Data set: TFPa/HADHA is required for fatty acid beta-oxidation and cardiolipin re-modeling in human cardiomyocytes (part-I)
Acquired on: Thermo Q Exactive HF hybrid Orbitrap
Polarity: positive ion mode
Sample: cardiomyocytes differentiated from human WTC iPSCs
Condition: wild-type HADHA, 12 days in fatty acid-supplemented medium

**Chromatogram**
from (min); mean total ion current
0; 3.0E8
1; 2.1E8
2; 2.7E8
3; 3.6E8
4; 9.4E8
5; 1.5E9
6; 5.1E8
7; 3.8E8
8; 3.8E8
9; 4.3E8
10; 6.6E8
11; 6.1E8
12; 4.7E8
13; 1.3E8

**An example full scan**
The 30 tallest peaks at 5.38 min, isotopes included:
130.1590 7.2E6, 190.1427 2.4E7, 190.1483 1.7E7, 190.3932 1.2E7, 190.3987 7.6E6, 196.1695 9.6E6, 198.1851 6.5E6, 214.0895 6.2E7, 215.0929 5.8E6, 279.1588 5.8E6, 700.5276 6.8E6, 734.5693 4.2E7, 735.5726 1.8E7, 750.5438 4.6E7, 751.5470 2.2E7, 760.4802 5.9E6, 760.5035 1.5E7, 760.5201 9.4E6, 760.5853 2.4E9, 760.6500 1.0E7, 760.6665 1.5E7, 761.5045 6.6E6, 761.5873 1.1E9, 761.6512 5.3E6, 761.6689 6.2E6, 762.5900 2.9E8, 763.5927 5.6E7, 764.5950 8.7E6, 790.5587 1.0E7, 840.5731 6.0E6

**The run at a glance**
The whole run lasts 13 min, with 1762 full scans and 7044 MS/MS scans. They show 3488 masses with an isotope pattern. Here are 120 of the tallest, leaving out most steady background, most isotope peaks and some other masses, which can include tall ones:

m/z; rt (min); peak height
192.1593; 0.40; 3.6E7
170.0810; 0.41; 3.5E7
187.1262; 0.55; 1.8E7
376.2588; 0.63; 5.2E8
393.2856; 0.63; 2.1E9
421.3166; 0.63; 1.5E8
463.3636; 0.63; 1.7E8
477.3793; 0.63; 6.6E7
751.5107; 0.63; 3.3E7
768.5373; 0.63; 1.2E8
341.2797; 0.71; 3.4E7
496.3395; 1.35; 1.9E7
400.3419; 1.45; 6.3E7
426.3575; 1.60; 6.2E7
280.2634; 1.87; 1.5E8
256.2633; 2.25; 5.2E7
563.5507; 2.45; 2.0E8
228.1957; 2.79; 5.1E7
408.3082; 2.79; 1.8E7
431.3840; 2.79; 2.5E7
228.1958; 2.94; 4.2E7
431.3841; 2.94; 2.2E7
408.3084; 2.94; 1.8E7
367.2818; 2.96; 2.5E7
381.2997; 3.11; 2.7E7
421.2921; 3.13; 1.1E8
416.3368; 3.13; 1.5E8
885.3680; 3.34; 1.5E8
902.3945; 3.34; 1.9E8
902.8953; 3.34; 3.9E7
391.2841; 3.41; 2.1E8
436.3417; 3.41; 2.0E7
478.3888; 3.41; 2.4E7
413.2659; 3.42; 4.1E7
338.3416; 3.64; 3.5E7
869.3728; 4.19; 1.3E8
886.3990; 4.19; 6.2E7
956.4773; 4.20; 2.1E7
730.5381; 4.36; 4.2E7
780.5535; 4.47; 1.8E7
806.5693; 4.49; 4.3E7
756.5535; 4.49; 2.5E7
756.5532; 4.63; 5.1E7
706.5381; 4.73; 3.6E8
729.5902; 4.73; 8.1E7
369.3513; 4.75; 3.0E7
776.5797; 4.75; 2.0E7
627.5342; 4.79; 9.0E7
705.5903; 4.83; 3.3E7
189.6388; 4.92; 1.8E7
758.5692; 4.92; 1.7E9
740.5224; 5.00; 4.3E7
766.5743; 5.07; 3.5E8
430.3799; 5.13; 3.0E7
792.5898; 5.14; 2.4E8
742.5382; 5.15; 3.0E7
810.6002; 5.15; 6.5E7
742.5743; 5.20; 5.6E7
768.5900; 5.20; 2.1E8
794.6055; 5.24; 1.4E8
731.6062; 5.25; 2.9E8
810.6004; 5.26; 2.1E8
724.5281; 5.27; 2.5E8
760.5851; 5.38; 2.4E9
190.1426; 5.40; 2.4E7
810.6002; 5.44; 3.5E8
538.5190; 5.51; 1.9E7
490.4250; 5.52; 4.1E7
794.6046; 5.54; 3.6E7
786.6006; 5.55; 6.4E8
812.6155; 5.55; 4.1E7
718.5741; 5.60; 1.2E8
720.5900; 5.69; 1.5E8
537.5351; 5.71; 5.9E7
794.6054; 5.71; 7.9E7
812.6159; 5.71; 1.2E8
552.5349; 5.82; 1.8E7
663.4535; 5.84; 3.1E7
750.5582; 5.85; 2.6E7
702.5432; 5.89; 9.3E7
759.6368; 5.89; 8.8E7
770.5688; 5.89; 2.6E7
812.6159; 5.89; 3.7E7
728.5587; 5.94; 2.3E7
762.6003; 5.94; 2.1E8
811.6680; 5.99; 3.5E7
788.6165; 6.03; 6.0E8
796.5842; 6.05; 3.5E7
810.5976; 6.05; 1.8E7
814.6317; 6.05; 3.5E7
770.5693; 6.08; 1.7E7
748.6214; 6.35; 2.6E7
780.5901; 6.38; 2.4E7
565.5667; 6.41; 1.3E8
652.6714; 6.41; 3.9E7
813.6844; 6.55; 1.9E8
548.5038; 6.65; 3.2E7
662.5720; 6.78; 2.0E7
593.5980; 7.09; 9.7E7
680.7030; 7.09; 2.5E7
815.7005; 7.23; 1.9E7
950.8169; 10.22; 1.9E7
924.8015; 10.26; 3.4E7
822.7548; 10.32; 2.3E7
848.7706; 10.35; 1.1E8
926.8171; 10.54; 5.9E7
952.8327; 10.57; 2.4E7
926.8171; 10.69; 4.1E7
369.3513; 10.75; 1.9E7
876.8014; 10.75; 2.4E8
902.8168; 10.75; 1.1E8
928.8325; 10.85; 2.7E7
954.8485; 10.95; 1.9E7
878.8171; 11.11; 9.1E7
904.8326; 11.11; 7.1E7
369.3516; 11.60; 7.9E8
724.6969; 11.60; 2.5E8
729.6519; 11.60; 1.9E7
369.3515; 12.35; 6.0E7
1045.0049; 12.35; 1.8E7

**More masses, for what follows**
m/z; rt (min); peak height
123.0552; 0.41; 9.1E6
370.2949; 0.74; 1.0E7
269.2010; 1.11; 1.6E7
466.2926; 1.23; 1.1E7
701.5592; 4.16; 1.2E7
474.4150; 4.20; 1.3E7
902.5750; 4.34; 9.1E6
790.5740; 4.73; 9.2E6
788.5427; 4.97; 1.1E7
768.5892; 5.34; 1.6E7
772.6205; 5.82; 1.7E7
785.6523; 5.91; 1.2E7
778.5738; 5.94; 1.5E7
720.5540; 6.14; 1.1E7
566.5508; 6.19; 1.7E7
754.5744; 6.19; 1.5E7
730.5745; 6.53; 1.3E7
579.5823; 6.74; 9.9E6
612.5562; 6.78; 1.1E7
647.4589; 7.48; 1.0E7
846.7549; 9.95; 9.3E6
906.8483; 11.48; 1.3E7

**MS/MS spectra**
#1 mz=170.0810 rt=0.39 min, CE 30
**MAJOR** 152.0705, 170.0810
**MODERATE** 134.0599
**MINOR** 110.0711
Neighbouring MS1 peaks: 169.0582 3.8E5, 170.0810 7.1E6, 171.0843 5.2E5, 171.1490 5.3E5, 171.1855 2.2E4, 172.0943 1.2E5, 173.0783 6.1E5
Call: [M+H]+ of C8H11NO3: pyridoxine, Cc1ncc(CO)c(CO)c1O.
Candidates for C8H11NO3 [M+H]+, with the chance of each:
  pyridoxine, Cc1ncc(CO)c(CO)c1O, p=0.90
  not listed, p=0.10
Fragment ions:
  134.0599 C8H8NO+ (loss of 2 H2O)
  152.0705 C8H10NO2+ (loss of H2O)
  170.0810 precursor

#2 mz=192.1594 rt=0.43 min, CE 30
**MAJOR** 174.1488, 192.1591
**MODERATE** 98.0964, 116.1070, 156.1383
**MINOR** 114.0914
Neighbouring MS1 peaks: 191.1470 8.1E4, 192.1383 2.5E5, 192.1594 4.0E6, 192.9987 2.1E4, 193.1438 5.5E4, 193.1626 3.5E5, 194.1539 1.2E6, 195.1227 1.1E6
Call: Triisopropanolamine, C9H21NO3, [M+H]+, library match (level 2). SMILES CC(O)CN(CC(C)O)CC(C)O.
Fragment ions:
  98.0964 C6H12N+
  114.0914 C6H12NO+
  116.1070 C6H14NO+ (loss of C3H8O2)
  156.1383 C9H18NO+ (loss of 2 H2O)
  174.1488 C9H20NO2+ (loss of H2O)
  192.1591 precursor

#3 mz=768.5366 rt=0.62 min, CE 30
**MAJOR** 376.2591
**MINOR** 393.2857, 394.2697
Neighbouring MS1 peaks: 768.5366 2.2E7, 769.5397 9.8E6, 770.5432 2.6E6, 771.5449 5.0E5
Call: [2M+NH4]+ of C21H33N3O3; best candidate, uncertain: CC(C)(C)C(=O)Nc1cc(NC(=O)C(C)(C)C)cc(NC(=O)C(C)(C)C)c1. Another ion of the same compound would help confirm this.
Fragment ions:
  376.2591 C21H34N3O3+

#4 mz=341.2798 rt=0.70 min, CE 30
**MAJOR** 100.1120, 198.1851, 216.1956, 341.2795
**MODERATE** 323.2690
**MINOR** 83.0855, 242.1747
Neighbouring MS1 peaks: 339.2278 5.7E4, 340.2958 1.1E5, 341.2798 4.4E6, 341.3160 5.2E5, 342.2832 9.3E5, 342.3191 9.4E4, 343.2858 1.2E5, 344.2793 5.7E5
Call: Neutral formula C19H36N2O3 ([M+H]+); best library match CUDA (internal standard), SMILES O=C(O)CCCCCCCCCCCN=C(O)NC1CCCCC1. The spectrum does not place double bonds or branches.
Fragment ions:
  83.0855 C6H11+
  100.1120 C6H14N+
  198.1851 C12H24NO+ (loss of C7H13NO2)
  216.1956 C12H26NO2+ (loss of C7H11NO)
  242.1747 C13H24NO3+ (loss of C6H13N)
  323.2690 C19H35N2O2+ (loss of H2O)
  341.2795 precursor

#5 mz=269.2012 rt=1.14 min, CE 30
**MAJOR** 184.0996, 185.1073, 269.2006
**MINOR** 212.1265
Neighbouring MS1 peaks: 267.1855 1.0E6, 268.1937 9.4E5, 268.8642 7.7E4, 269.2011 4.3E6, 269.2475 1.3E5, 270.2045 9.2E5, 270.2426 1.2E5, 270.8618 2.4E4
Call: [M+H]+ of C18H24N2: 6PPD, CC(C)CC(C)Nc1ccc(Nc2ccccc2)cc1. Class: Organonitrogen compounds.
Candidates for C18H24N2 [M+H]+, with the chance of each:
  6PPD, CC(C)CC(C)Nc1ccc(Nc2ccccc2)cc1, p=0.97
  not listed, p=0.03
Fragment ions:
  184.0996 C12H12N2+•
  185.1073 C12H13N2+ (loss of C6H12)
  269.2006 precursor

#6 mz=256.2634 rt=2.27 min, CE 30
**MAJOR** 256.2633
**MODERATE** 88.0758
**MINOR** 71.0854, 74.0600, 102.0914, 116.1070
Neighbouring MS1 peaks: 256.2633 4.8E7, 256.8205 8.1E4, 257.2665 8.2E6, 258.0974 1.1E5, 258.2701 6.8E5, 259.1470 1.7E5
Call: Tentative: Palmitamide (C16H33NO, [M+H]+), C(CCCCCCCCCCCCCC)C(N)=O, or a close isomer. Chain, branch and double-bond positions are not determined.
Fragment ions:
  71.0854 C5H11+ (loss of C11H23NO)
  74.0600 C3H8NO+ (loss of C13H26)
  88.0758 C4H10NO+ (loss of C12H24)
  102.0914 C5H12NO+ (loss of C11H22)
  116.1070 C6H14NO+ (loss of C10H20)
  256.2633 precursor

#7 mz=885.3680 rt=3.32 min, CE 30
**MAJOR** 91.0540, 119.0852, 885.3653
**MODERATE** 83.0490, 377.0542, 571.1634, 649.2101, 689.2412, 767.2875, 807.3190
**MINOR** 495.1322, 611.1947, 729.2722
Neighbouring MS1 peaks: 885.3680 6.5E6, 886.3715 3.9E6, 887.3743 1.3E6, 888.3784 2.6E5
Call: [M+H]+ of C53H58O8P2; best candidate, uncertain: CC(C)(c1ccccc1)c1ccc(OP2(=O)OCC3(CO2)COP(=O)(Oc2ccc(C(C)(C)c4ccccc4)cc2C(C)(C)c2ccccc2)OC3)c(C(C)(C)c2ccccc2)c1.
Candidates for C53H58O8P2 [M+H]+, with the chance of each:
  CC(C)(c1ccccc1)c1ccc(OP2(=O)OCC3(CO2)COP(=O)(Oc2ccc(C(C)(C)c4ccccc4)cc2C(C)(C)c2ccccc2)OC3)c(C(C)(C)c2ccccc2)c1, p=0.57
  not listed, p=0.43
Fragment ions:
  83.0490 C5H7O+
  91.0540 C7H7+
  119.0852 C9H11+
  377.0542 C14H19O8P2+
  571.1634 C29H33O8P2+
  649.2101 C35H39O8P2+
  689.2412 C38H43O8P2+ (loss of C15H16)
  767.2875 C44H49O8P2+ (loss of C9H10)
  807.3190 C47H53O8P2+ (loss of C6H6)
  885.3653 precursor

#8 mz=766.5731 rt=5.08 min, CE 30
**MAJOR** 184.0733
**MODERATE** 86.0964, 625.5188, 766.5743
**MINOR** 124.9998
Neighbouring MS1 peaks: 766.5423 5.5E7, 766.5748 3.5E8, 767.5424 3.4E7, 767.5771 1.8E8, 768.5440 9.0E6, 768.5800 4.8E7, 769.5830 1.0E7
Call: Level 3: PC O-36:5 | C44H80NO7P | [M+H]+.
Fragment ions:
  86.0964 C5H12N+
  124.9998 C2H6O4P+
  184.0733 C5H15NO4P+
  625.5188 C41H69O4+
  766.5743 precursor

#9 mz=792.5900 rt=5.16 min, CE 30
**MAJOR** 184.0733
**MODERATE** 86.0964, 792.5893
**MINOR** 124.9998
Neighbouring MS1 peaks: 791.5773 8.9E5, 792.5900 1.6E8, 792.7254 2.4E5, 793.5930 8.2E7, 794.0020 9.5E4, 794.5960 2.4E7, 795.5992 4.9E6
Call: [M+H]+ of PC O-38:6, C46H82NO7P.
Fragment ions:
  86.0964 C5H12N+
  184.0733 C5H15NO4P+
  792.5893 precursor

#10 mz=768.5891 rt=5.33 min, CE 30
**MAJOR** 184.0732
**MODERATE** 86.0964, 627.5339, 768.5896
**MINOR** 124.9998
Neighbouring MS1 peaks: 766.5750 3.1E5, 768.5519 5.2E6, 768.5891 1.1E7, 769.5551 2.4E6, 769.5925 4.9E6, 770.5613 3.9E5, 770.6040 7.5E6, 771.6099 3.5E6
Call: ether phosphatidylcholine; PC O-36:4; C44H82NO7P; [M+H]+. Sum composition; the individual chains are not resolved.
Fragment ions:
  86.0964 C5H12N+
  124.9998 C2H6O4P+
  184.0732 C5H15NO4P+
  627.5339 C41H71O4+
  768.5896 precursor

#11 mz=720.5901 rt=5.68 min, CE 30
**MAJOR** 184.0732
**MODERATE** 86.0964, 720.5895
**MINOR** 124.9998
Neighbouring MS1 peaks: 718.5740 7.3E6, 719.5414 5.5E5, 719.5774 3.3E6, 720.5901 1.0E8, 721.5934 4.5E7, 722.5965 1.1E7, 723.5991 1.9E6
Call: Probably PC O-32:0, C40H82NO7P, as [M+H]+.
Fragment ions:
  86.0964 C5H12N+
  184.0732 C5H15NO4P+
  720.5895 precursor

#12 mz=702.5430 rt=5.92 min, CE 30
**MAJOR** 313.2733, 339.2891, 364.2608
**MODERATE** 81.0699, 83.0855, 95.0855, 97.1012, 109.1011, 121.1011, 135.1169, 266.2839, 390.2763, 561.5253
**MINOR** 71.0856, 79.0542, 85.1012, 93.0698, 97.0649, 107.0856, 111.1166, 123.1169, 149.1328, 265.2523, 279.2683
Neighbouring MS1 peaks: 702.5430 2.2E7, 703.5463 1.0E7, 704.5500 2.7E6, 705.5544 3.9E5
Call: [M+H]+ of PE O-34:2, C39H76NO7P.
Fragment ions:
  81.0699 C6H9+
  83.0855 C6H11+
  95.0855 C7H11+
  97.1012 C7H13+
  109.1011 C8H13+
  121.1011 C9H13+
  135.1169 C10H15+
  266.2839 C18H36N+
  279.2683 C19H35O+
  313.2733 C19H37O3+
  339.2891 C21H39O3+
  364.2608 C18H39NO4P+
  390.2763 C20H41NO4P+
  561.5253 C37H69O3+ (loss of C2H8NO4P)

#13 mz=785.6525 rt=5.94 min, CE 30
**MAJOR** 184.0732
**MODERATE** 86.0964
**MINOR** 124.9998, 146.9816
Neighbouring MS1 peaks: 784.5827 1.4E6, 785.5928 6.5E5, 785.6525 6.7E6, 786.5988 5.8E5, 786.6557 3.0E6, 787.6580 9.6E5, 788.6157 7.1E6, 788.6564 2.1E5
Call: [M+H]+ of SM 40:2;O2, C45H89N2O6P.
Fragment ions:
  86.0964 C5H12N+
  124.9998 C2H6O4P+
  184.0732 C5H15NO4P+

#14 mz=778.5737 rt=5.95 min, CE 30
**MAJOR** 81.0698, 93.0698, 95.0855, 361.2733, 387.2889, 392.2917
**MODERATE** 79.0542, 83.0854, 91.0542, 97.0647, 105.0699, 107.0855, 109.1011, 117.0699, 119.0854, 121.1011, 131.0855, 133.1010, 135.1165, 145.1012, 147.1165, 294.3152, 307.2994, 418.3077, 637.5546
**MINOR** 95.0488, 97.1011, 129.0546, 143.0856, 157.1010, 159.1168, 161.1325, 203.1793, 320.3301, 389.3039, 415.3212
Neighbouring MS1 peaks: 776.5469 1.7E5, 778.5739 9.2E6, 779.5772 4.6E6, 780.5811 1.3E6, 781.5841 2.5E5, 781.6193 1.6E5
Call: Tentatively the lipid PE O-40:6 (C45H80NO7P, [M+H]+).
Fragment ions:
  79.0542 C6H7+
  81.0698 C6H9+
  83.0854 C6H11+
  91.0542 C7H7+
  93.0698 C7H9+
  95.0855 C7H11+
  97.0647 C6H9O+
  105.0699 C8H9+
  107.0855 C8H11+
  109.1011 C8H13+
  117.0699 C9H9+
  119.0854 C9H11+
  121.1011 C9H13+
  131.0855 C10H11+
  133.1010 C10H13+
  135.1165 C10H15+
  145.1012 C11H13+
  147.1165 C11H15+
  159.1168 C12H15+
  294.3152 C20H40N+
  307.2994 C21H39O+
  361.2733 C23H37O3+
  387.2889 C25H39O3+
  392.2917 C20H43NO4P+
  415.3212 C27H43O3+
  418.3077 C22H45NO4P+
  637.5546 C43H73O3+ (loss of C2H8NO4P)

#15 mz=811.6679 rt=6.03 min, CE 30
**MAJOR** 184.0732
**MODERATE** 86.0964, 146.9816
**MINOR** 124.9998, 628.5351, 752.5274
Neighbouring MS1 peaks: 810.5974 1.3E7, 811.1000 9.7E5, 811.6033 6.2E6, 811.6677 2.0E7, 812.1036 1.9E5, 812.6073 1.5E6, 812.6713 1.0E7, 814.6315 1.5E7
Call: [M+H]+ of SM 42:3;O2, C47H91N2O6P.
Fragment ions:
  86.0964 C5H12N+
  184.0732 C5H15NO4P+

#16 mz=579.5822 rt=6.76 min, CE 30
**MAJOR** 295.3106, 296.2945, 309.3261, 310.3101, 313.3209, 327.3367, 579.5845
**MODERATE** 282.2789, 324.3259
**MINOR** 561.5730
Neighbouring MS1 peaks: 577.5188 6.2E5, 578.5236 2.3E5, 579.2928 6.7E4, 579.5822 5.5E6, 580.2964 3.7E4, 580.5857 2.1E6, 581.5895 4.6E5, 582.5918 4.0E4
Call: Likely N-[2-(heptadecanoylamino)ethyl]octadecanamide, CCCCCCCCCCCCCCCCCC(=O)NCCNC(=O)CCCCCCCCCCCCCCCC or a close isomer (C37H74N2O2, [M+H]+). Class: Fatty Acyls.
Fragment ions:
  282.2789 C18H36NO+
  295.3106 C19H39N2+
  296.2945 C19H38NO+
  309.3261 C20H41N2+
  310.3101 C20H40NO+
  313.3209 C19H41N2O+
  324.3259 C21H42NO+
  327.3367 C20H43N2O+
  579.5845 precursor

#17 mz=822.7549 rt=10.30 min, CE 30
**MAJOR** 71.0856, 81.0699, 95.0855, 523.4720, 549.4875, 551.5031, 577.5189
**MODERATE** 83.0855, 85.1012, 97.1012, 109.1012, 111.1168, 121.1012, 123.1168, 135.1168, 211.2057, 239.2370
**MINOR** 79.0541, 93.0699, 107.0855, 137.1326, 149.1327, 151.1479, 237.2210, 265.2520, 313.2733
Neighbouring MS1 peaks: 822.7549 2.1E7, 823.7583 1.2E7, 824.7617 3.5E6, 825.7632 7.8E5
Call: Lipid: TG 48:1 (C51H96O6, [M+NH4]+).
Fragment ions:
  71.0856 C5H11+
  81.0699 C6H9+
  83.0855 C6H11+
  85.1012 C6H13+
  95.0855 C7H11+
  97.1012 C7H13+
  109.1012 C8H13+
  111.1168 C8H15+
  121.1012 C9H13+
  123.1168 C9H15+
  135.1168 C10H15+
  137.1326 C10H17+
  211.2057 C14H27O+
  239.2370 C16H31O+
  265.2520 C18H33O+
  523.4720 C33H63O4+
  549.4875 C35H65O4+
  551.5031 C35H67O4+
  577.5189 C37H69O4+

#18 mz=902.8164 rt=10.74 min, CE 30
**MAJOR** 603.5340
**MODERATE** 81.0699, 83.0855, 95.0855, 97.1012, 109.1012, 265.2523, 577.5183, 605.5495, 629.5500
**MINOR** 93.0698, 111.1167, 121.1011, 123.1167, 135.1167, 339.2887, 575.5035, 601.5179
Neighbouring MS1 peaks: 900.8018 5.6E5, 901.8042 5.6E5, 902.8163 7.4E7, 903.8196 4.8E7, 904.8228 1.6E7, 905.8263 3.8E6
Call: Level 3: TG 54:3 | C57H104O6 | [M+NH4]+. Sum composition; the individual chains are not resolved.
Fragment ions:
  81.0699 C6H9+
  83.0855 C6H11+
  95.0855 C7H11+
  97.1012 C7H13+
  109.1012 C8H13+
  121.1011 C9H13+
  135.1167 C10H15+
  265.2523 C18H33O+
  577.5183 C37H69O4+
  603.5340 C39H71O4+
  605.5495 C39H73O4+
  629.5500 C41H73O4+

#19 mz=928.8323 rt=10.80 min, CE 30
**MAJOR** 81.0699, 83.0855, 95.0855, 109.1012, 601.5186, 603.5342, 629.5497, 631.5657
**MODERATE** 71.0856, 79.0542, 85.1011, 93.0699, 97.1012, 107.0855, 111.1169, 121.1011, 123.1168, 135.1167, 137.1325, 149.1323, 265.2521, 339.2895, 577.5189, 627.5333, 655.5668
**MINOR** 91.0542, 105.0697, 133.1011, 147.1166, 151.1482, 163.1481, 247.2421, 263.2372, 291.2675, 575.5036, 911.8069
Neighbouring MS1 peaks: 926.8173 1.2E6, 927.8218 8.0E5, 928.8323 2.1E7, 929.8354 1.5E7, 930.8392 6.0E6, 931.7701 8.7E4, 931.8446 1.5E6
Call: Lipid: TG 56:4 (C59H106O6, [M+NH4]+). Only the total of carbons and double bonds is known.
Fragment ions:
  71.0856 C5H11+
  79.0542 C6H7+
  81.0699 C6H9+
  83.0855 C6H11+
  85.1011 C6H13+
  93.0699 C7H9+
  95.0855 C7H11+
  97.1012 C7H13+
  107.0855 C8H11+
  109.1012 C8H13+
  111.1169 C8H15+
  121.1011 C9H13+
  123.1168 C9H15+
  135.1167 C10H15+
  137.1325 C10H17+
  149.1323 C11H17+
  163.1481 C12H19+
  263.2372 C18H31O+
  265.2521 C18H33O+
  339.2895 C21H39O3+
  577.5189 C37H69O4+
  601.5186 C39H69O4+
  603.5342 C39H71O4+
  627.5333 C41H71O4+
  629.5497 C41H73O4+
  631.5657 C41H75O4+
  655.5668 C43H75O4+
  911.8069 C59H107O6+ (loss of NH3)

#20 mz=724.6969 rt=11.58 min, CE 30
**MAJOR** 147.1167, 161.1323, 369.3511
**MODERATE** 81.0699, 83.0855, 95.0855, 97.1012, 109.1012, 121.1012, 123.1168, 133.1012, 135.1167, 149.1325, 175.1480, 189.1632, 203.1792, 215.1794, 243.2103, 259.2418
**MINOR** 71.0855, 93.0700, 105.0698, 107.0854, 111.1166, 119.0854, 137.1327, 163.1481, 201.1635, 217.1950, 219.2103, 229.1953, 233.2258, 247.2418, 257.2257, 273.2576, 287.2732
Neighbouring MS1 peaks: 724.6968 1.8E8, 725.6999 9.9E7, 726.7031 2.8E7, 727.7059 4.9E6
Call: cholesteryl ester; CE 22:1; C49H86O2; [M+NH4]+. The chain is known only by its carbons and double bonds.
Fragment ions:
  81.0699 C6H9+
  83.0855 C6H11+
  95.0855 C7H11+
  97.1012 C7H13+
  105.0698 C8H9+
  107.0854 C8H11+
  109.1012 C8H13+
  111.1166 C8H15+
  119.0854 C9H11+
  121.1012 C9H13+
  123.1168 C9H15+
  133.1012 C10H13+
  135.1167 C10H15+
  147.1167 C11H15+
  149.1325 C11H17+
  161.1323 C12H17+
  175.1480 C13H19+
  189.1632 C14H21+
  203.1792 C15H23+
  215.1794 C16H23+
  233.2258 C17H29+
  243.2103 C18H27+
  257.2257 C19H29+
  259.2418 C19H31+
  369.3511 C27H45+

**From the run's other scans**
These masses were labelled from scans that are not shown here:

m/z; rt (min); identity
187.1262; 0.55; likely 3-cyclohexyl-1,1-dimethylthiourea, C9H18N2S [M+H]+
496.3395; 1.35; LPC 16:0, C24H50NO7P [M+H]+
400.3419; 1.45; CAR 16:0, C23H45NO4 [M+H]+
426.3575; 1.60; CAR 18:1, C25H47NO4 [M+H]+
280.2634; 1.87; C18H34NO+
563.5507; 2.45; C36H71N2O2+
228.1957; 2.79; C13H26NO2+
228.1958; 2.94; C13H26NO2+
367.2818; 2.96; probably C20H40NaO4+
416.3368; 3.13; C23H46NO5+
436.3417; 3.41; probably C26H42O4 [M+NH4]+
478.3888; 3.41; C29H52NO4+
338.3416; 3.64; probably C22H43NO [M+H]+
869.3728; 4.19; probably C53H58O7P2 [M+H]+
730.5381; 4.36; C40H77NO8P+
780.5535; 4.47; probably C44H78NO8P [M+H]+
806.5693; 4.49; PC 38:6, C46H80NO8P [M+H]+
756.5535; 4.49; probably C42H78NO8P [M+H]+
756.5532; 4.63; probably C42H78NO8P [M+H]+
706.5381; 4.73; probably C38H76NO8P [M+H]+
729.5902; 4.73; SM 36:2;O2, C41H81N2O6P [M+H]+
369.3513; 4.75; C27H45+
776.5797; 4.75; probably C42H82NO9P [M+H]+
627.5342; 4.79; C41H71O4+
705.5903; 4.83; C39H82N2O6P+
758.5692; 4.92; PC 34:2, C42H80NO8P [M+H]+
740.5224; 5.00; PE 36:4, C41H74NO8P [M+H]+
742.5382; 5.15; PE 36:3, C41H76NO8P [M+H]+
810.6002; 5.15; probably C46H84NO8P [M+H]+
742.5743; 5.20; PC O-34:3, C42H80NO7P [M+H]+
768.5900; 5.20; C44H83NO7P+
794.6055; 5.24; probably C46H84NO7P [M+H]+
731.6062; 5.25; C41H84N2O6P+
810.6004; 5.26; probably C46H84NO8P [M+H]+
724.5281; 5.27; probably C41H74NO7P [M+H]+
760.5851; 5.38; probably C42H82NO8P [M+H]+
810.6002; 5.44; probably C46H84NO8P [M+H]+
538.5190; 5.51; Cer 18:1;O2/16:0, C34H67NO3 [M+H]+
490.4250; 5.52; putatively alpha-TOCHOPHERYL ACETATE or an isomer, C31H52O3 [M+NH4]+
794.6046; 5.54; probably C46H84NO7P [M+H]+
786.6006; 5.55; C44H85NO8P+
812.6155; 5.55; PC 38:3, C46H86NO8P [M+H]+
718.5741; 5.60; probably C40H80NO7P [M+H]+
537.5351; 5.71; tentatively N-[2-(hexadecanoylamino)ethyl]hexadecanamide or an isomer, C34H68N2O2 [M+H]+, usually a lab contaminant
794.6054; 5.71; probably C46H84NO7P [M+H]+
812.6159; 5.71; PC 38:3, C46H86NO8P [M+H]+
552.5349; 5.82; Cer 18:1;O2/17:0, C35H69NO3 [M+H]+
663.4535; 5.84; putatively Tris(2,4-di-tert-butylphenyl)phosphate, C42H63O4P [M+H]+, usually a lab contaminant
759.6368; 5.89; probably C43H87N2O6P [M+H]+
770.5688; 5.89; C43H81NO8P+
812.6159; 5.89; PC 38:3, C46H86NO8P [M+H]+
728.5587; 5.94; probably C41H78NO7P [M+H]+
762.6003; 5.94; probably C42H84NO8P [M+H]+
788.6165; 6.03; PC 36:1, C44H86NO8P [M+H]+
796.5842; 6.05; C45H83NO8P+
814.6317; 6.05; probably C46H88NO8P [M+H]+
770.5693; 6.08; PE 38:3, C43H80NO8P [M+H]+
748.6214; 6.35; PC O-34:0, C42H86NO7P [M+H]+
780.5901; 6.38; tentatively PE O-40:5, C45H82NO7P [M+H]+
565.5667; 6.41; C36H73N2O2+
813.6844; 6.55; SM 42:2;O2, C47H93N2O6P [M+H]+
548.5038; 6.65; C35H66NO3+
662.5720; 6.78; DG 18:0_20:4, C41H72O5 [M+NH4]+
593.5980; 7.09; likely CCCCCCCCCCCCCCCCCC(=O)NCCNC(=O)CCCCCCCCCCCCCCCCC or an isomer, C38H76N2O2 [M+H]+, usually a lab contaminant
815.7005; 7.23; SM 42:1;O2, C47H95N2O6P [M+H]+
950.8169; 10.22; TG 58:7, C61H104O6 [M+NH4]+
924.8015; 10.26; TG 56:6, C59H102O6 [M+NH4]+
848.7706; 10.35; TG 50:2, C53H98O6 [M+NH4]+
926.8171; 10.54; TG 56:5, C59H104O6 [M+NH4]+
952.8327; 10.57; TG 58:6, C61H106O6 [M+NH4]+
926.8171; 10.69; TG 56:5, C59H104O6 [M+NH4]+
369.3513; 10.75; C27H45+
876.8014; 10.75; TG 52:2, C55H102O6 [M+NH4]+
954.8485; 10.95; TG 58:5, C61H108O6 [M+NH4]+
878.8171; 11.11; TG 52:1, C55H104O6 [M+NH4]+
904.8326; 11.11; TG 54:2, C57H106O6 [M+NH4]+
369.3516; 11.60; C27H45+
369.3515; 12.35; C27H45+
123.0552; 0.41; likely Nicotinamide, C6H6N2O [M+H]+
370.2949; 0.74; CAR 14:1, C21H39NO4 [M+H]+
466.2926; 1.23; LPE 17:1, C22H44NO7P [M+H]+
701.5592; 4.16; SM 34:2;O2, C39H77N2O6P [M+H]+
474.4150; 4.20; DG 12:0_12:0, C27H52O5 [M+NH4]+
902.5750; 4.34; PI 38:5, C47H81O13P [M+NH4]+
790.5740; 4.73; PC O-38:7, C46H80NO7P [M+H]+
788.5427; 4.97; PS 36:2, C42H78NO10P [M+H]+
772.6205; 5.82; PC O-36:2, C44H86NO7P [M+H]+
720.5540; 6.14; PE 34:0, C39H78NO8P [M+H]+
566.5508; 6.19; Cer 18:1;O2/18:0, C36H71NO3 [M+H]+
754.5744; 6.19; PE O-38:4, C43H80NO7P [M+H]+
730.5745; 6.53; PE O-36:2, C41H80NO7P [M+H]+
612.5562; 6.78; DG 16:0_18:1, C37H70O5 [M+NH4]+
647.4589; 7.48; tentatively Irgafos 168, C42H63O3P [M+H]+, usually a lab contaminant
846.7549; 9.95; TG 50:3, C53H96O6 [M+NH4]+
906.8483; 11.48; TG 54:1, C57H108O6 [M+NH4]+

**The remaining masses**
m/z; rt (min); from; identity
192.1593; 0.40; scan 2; putatively Triisopropanolamine, C9H21NO3 [M+H]+, usually a lab contaminant
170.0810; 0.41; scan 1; pyridoxine, C8H11NO3 [M+H]+
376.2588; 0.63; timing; probably [M+H]+ of the molecule that gives 768.5373 (C21H33N3O3), usually a lab contaminant
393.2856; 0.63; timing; probably [M+NH4]+ of the molecule that gives 768.5373 (C21H33N3O3), usually a lab contaminant
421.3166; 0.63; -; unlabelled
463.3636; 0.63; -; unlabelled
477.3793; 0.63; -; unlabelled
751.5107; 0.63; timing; probably [2M+H]+ of the molecule that gives 768.5373 (C21H33N3O3), usually a lab contaminant
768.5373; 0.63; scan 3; tentatively CC(C)(C)C(=O)Nc1cc(NC(=O)C(C)(C)C)cc(NC(=O)C(C)(C)C)c1, C21H33N3O3 [2M+NH4]+, usually a lab contaminant
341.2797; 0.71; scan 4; putatively CUDA (internal standard) or an isomer, C19H36N2O3 [M+H]+, often an added standard
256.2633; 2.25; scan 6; tentatively Palmitamide or an isomer, C16H33NO [M+H]+, usually a lab contaminant
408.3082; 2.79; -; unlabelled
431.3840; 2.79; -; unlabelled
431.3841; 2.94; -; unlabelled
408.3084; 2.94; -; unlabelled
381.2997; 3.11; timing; probably [M+H-H2O]+ of the molecule that gives 416.3368 (C23H42O5)
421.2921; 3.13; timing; probably [M+Na]+ of the molecule that gives 416.3368 (C23H42O5)
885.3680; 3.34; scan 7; tentatively CC(C)(c1ccccc1)c1ccc(OP2(=O)OCC3(CO2)COP(=O)(Oc2ccc(C(C)(C)c4ccccc4)cc2C(C)(C)c2ccccc2)OC3)c(C(C)(C)c2ccccc2)c1, C53H58O8P2 [M+H]+, usually a lab contaminant
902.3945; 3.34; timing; probably [M+NH4]+ of the molecule that gives 885.3680 (C53H58O8P2), usually a lab contaminant
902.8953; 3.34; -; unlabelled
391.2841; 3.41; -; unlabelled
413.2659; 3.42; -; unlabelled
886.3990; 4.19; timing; probably [M+NH4]+ of the molecule that gives 869.3728 (C53H58O7P2)
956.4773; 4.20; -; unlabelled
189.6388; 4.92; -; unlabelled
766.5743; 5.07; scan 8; PC O-36:5, C44H80NO7P [M+H]+
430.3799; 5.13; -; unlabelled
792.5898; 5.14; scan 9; PC O-38:6, C46H82NO7P [M+H]+
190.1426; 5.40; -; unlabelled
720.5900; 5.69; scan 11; likely PC O-32:0, C40H82NO7P [M+H]+
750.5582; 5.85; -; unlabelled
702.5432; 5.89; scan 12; PE O-34:2, C39H76NO7P [M+H]+
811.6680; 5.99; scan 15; SM 42:3;O2, C47H91N2O6P [M+H]+
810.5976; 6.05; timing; probably [M+Na]+ of the molecule that gives 788.6165 (PC 36:1)
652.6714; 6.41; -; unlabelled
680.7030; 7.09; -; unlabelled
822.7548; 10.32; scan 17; TG 48:1, C51H96O6 [M+NH4]+
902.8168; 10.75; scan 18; TG 54:3, C57H104O6 [M+NH4]+
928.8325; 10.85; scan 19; TG 56:4, C59H106O6 [M+NH4]+
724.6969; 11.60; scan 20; CE 22:1, C49H86O2 [M+NH4]+
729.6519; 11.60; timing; probably [M+Na]+ of the molecule that gives 724.6969 (CE 22:1)
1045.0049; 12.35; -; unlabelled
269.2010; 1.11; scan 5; 6PPD, C18H24N2 [M+H]+, usually a lab contaminant
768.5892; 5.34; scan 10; PC O-36:4, C44H82NO7P [M+H]+
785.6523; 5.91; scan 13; SM 40:2;O2, C45H89N2O6P [M+H]+
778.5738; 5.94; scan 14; tentatively PE O-40:6, C45H80NO7P [M+H]+
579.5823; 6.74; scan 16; likely N-[2-(heptadecanoylamino)ethyl]octadecanamide or an isomer, C37H74N2O2 [M+H]+, usually a lab contaminant

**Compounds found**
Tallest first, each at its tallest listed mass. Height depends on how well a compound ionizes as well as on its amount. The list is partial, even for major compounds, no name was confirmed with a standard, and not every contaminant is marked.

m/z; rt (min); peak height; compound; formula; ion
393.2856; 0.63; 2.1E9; tentatively CC(C)(C)C(=O)Nc1cc(NC(=O)C(C)(C)C)cc(NC(=O)C(C)(C)C)c1, usually a lab contaminant; C21H33N3O3; probably [M+NH4]+
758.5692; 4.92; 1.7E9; PC 34:2; C42H80NO8P; [M+H]+
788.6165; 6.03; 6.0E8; PC 36:1; C44H86NO8P; [M+H]+
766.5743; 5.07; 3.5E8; PC O-36:5; C44H80NO7P; [M+H]+
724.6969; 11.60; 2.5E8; CE 22:1; C49H86O2; [M+NH4]+
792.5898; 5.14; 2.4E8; PC O-38:6; C46H82NO7P; [M+H]+
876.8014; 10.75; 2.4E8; TG 52:2; C55H102O6; [M+NH4]+
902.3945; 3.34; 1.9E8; tentatively CC(C)(c1ccccc1)c1ccc(OP2(=O)OCC3(CO2)COP(=O)(Oc2ccc(C(C)(C)c4ccccc4)cc2C(C)(C)c2ccccc2)OC3)c(C(C)(C)c2ccccc2)c1, usually a lab contaminant; C53H58O8P2; probably [M+NH4]+
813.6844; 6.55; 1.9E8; SM 42:2;O2; C47H93N2O6P; [M+H]+
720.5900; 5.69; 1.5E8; likely PC O-32:0; C40H82NO7P; [M+H]+
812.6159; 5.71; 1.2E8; PC 38:3; C46H86NO8P; [M+H]+
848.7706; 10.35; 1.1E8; TG 50:2; C53H98O6; [M+NH4]+
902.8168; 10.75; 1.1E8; TG 54:3; C57H104O6; [M+NH4]+
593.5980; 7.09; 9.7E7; likely CCCCCCCCCCCCCCCCCC(=O)NCCNC(=O)CCCCCCCCCCCCCCCCC or an isomer, usually a lab contaminant; C38H76N2O2; [M+H]+
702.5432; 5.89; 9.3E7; PE O-34:2; C39H76NO7P; [M+H]+
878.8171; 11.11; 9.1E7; TG 52:1; C55H104O6; [M+NH4]+
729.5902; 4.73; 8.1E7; SM 36:2;O2; C41H81N2O6P; [M+H]+
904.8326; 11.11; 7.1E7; TG 54:2; C57H106O6; [M+NH4]+
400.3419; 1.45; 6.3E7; CAR 16:0; C23H45NO4; [M+H]+
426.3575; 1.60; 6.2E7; CAR 18:1; C25H47NO4; [M+H]+
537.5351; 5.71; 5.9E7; tentatively N-[2-(hexadecanoylamino)ethyl]hexadecanamide or an isomer, usually a lab contaminant; C34H68N2O2; [M+H]+
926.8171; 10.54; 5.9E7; TG 56:5; C59H104O6; [M+NH4]+
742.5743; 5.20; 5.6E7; PC O-34:3; C42H80NO7P; [M+H]+
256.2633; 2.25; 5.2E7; tentatively Palmitamide or an isomer, usually a lab contaminant; C16H33NO; [M+H]+
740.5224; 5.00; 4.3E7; PE 36:4; C41H74NO8P; [M+H]+
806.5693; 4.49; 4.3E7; PC 38:6; C46H80NO8P; [M+H]+
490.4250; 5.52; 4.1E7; putatively alpha-TOCHOPHERYL ACETATE or an isomer; C31H52O3; [M+NH4]+
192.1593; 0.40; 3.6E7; putatively Triisopropanolamine, usually a lab contaminant; C9H21NO3; [M+H]+
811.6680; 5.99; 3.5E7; SM 42:3;O2; C47H91N2O6P; [M+H]+
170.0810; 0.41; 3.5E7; pyridoxine; C8H11NO3; [M+H]+
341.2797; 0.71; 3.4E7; putatively CUDA (internal standard) or an isomer, often an added standard; C19H36N2O3; [M+H]+
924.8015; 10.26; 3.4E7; TG 56:6; C59H102O6; [M+NH4]+
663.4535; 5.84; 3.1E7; putatively Tris(2,4-di-tert-butylphenyl)phosphate, usually a lab contaminant; C42H63O4P; [M+H]+
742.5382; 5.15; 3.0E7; PE 36:3; C41H76NO8P; [M+H]+
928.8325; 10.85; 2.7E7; TG 56:4; C59H106O6; [M+NH4]+
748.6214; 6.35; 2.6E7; PC O-34:0; C42H86NO7P; [M+H]+
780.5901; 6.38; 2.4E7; tentatively PE O-40:5; C45H82NO7P; [M+H]+
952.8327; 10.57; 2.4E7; TG 58:6; C61H106O6; [M+NH4]+
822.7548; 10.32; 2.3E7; TG 48:1; C51H96O6; [M+NH4]+
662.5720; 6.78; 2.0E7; DG 18:0_20:4; C41H72O5; [M+NH4]+
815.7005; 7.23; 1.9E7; SM 42:1;O2; C47H95N2O6P; [M+H]+
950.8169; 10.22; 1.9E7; TG 58:7; C61H104O6; [M+NH4]+
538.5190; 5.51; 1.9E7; Cer 18:1;O2/16:0; C34H67NO3; [M+H]+
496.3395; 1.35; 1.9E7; LPC 16:0; C24H50NO7P; [M+H]+
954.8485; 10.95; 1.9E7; TG 58:5; C61H108O6; [M+NH4]+
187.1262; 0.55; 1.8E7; likely 3-cyclohexyl-1,1-dimethylthiourea; C9H18N2S; [M+H]+
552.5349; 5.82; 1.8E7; Cer 18:1;O2/17:0; C35H69NO3; [M+H]+
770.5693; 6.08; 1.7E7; PE 38:3; C43H80NO8P; [M+H]+
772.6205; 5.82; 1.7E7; PC O-36:2; C44H86NO7P; [M+H]+
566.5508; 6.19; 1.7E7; Cer 18:1;O2/18:0; C36H71NO3; [M+H]+
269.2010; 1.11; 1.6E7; 6PPD, usually a lab contaminant; C18H24N2; [M+H]+
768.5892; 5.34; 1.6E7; PC O-36:4; C44H82NO7P; [M+H]+
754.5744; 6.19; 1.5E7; PE O-38:4; C43H80NO7P; [M+H]+
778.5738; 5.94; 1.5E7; tentatively PE O-40:6; C45H80NO7P; [M+H]+
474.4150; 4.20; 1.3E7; DG 12:0_12:0; C27H52O5; [M+NH4]+
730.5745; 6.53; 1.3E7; PE O-36:2; C41H80NO7P; [M+H]+
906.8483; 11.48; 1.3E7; TG 54:1; C57H108O6; [M+NH4]+
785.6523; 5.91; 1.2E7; SM 40:2;O2; C45H89N2O6P; [M+H]+
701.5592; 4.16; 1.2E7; SM 34:2;O2; C39H77N2O6P; [M+H]+
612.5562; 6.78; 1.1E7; DG 16:0_18:1; C37H70O5; [M+NH4]+
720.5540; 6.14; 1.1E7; PE 34:0; C39H78NO8P; [M+H]+
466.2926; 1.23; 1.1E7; LPE 17:1; C22H44NO7P; [M+H]+
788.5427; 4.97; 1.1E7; PS 36:2; C42H78NO10P; [M+H]+
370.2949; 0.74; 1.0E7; CAR 14:1; C21H39NO4; [M+H]+
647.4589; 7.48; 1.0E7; tentatively Irgafos 168, usually a lab contaminant; C42H63O3P; [M+H]+
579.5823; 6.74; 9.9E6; likely N-[2-(heptadecanoylamino)ethyl]octadecanamide or an isomer, usually a lab contaminant; C37H74N2O2; [M+H]+
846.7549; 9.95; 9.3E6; TG 50:3; C53H96O6; [M+NH4]+
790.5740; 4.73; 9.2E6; PC O-38:7; C46H80NO7P; [M+H]+
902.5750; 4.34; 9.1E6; PI 38:5; C47H81O13P; [M+NH4]+
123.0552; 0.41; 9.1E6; likely Nicotinamide; C6H6N2O; [M+H]+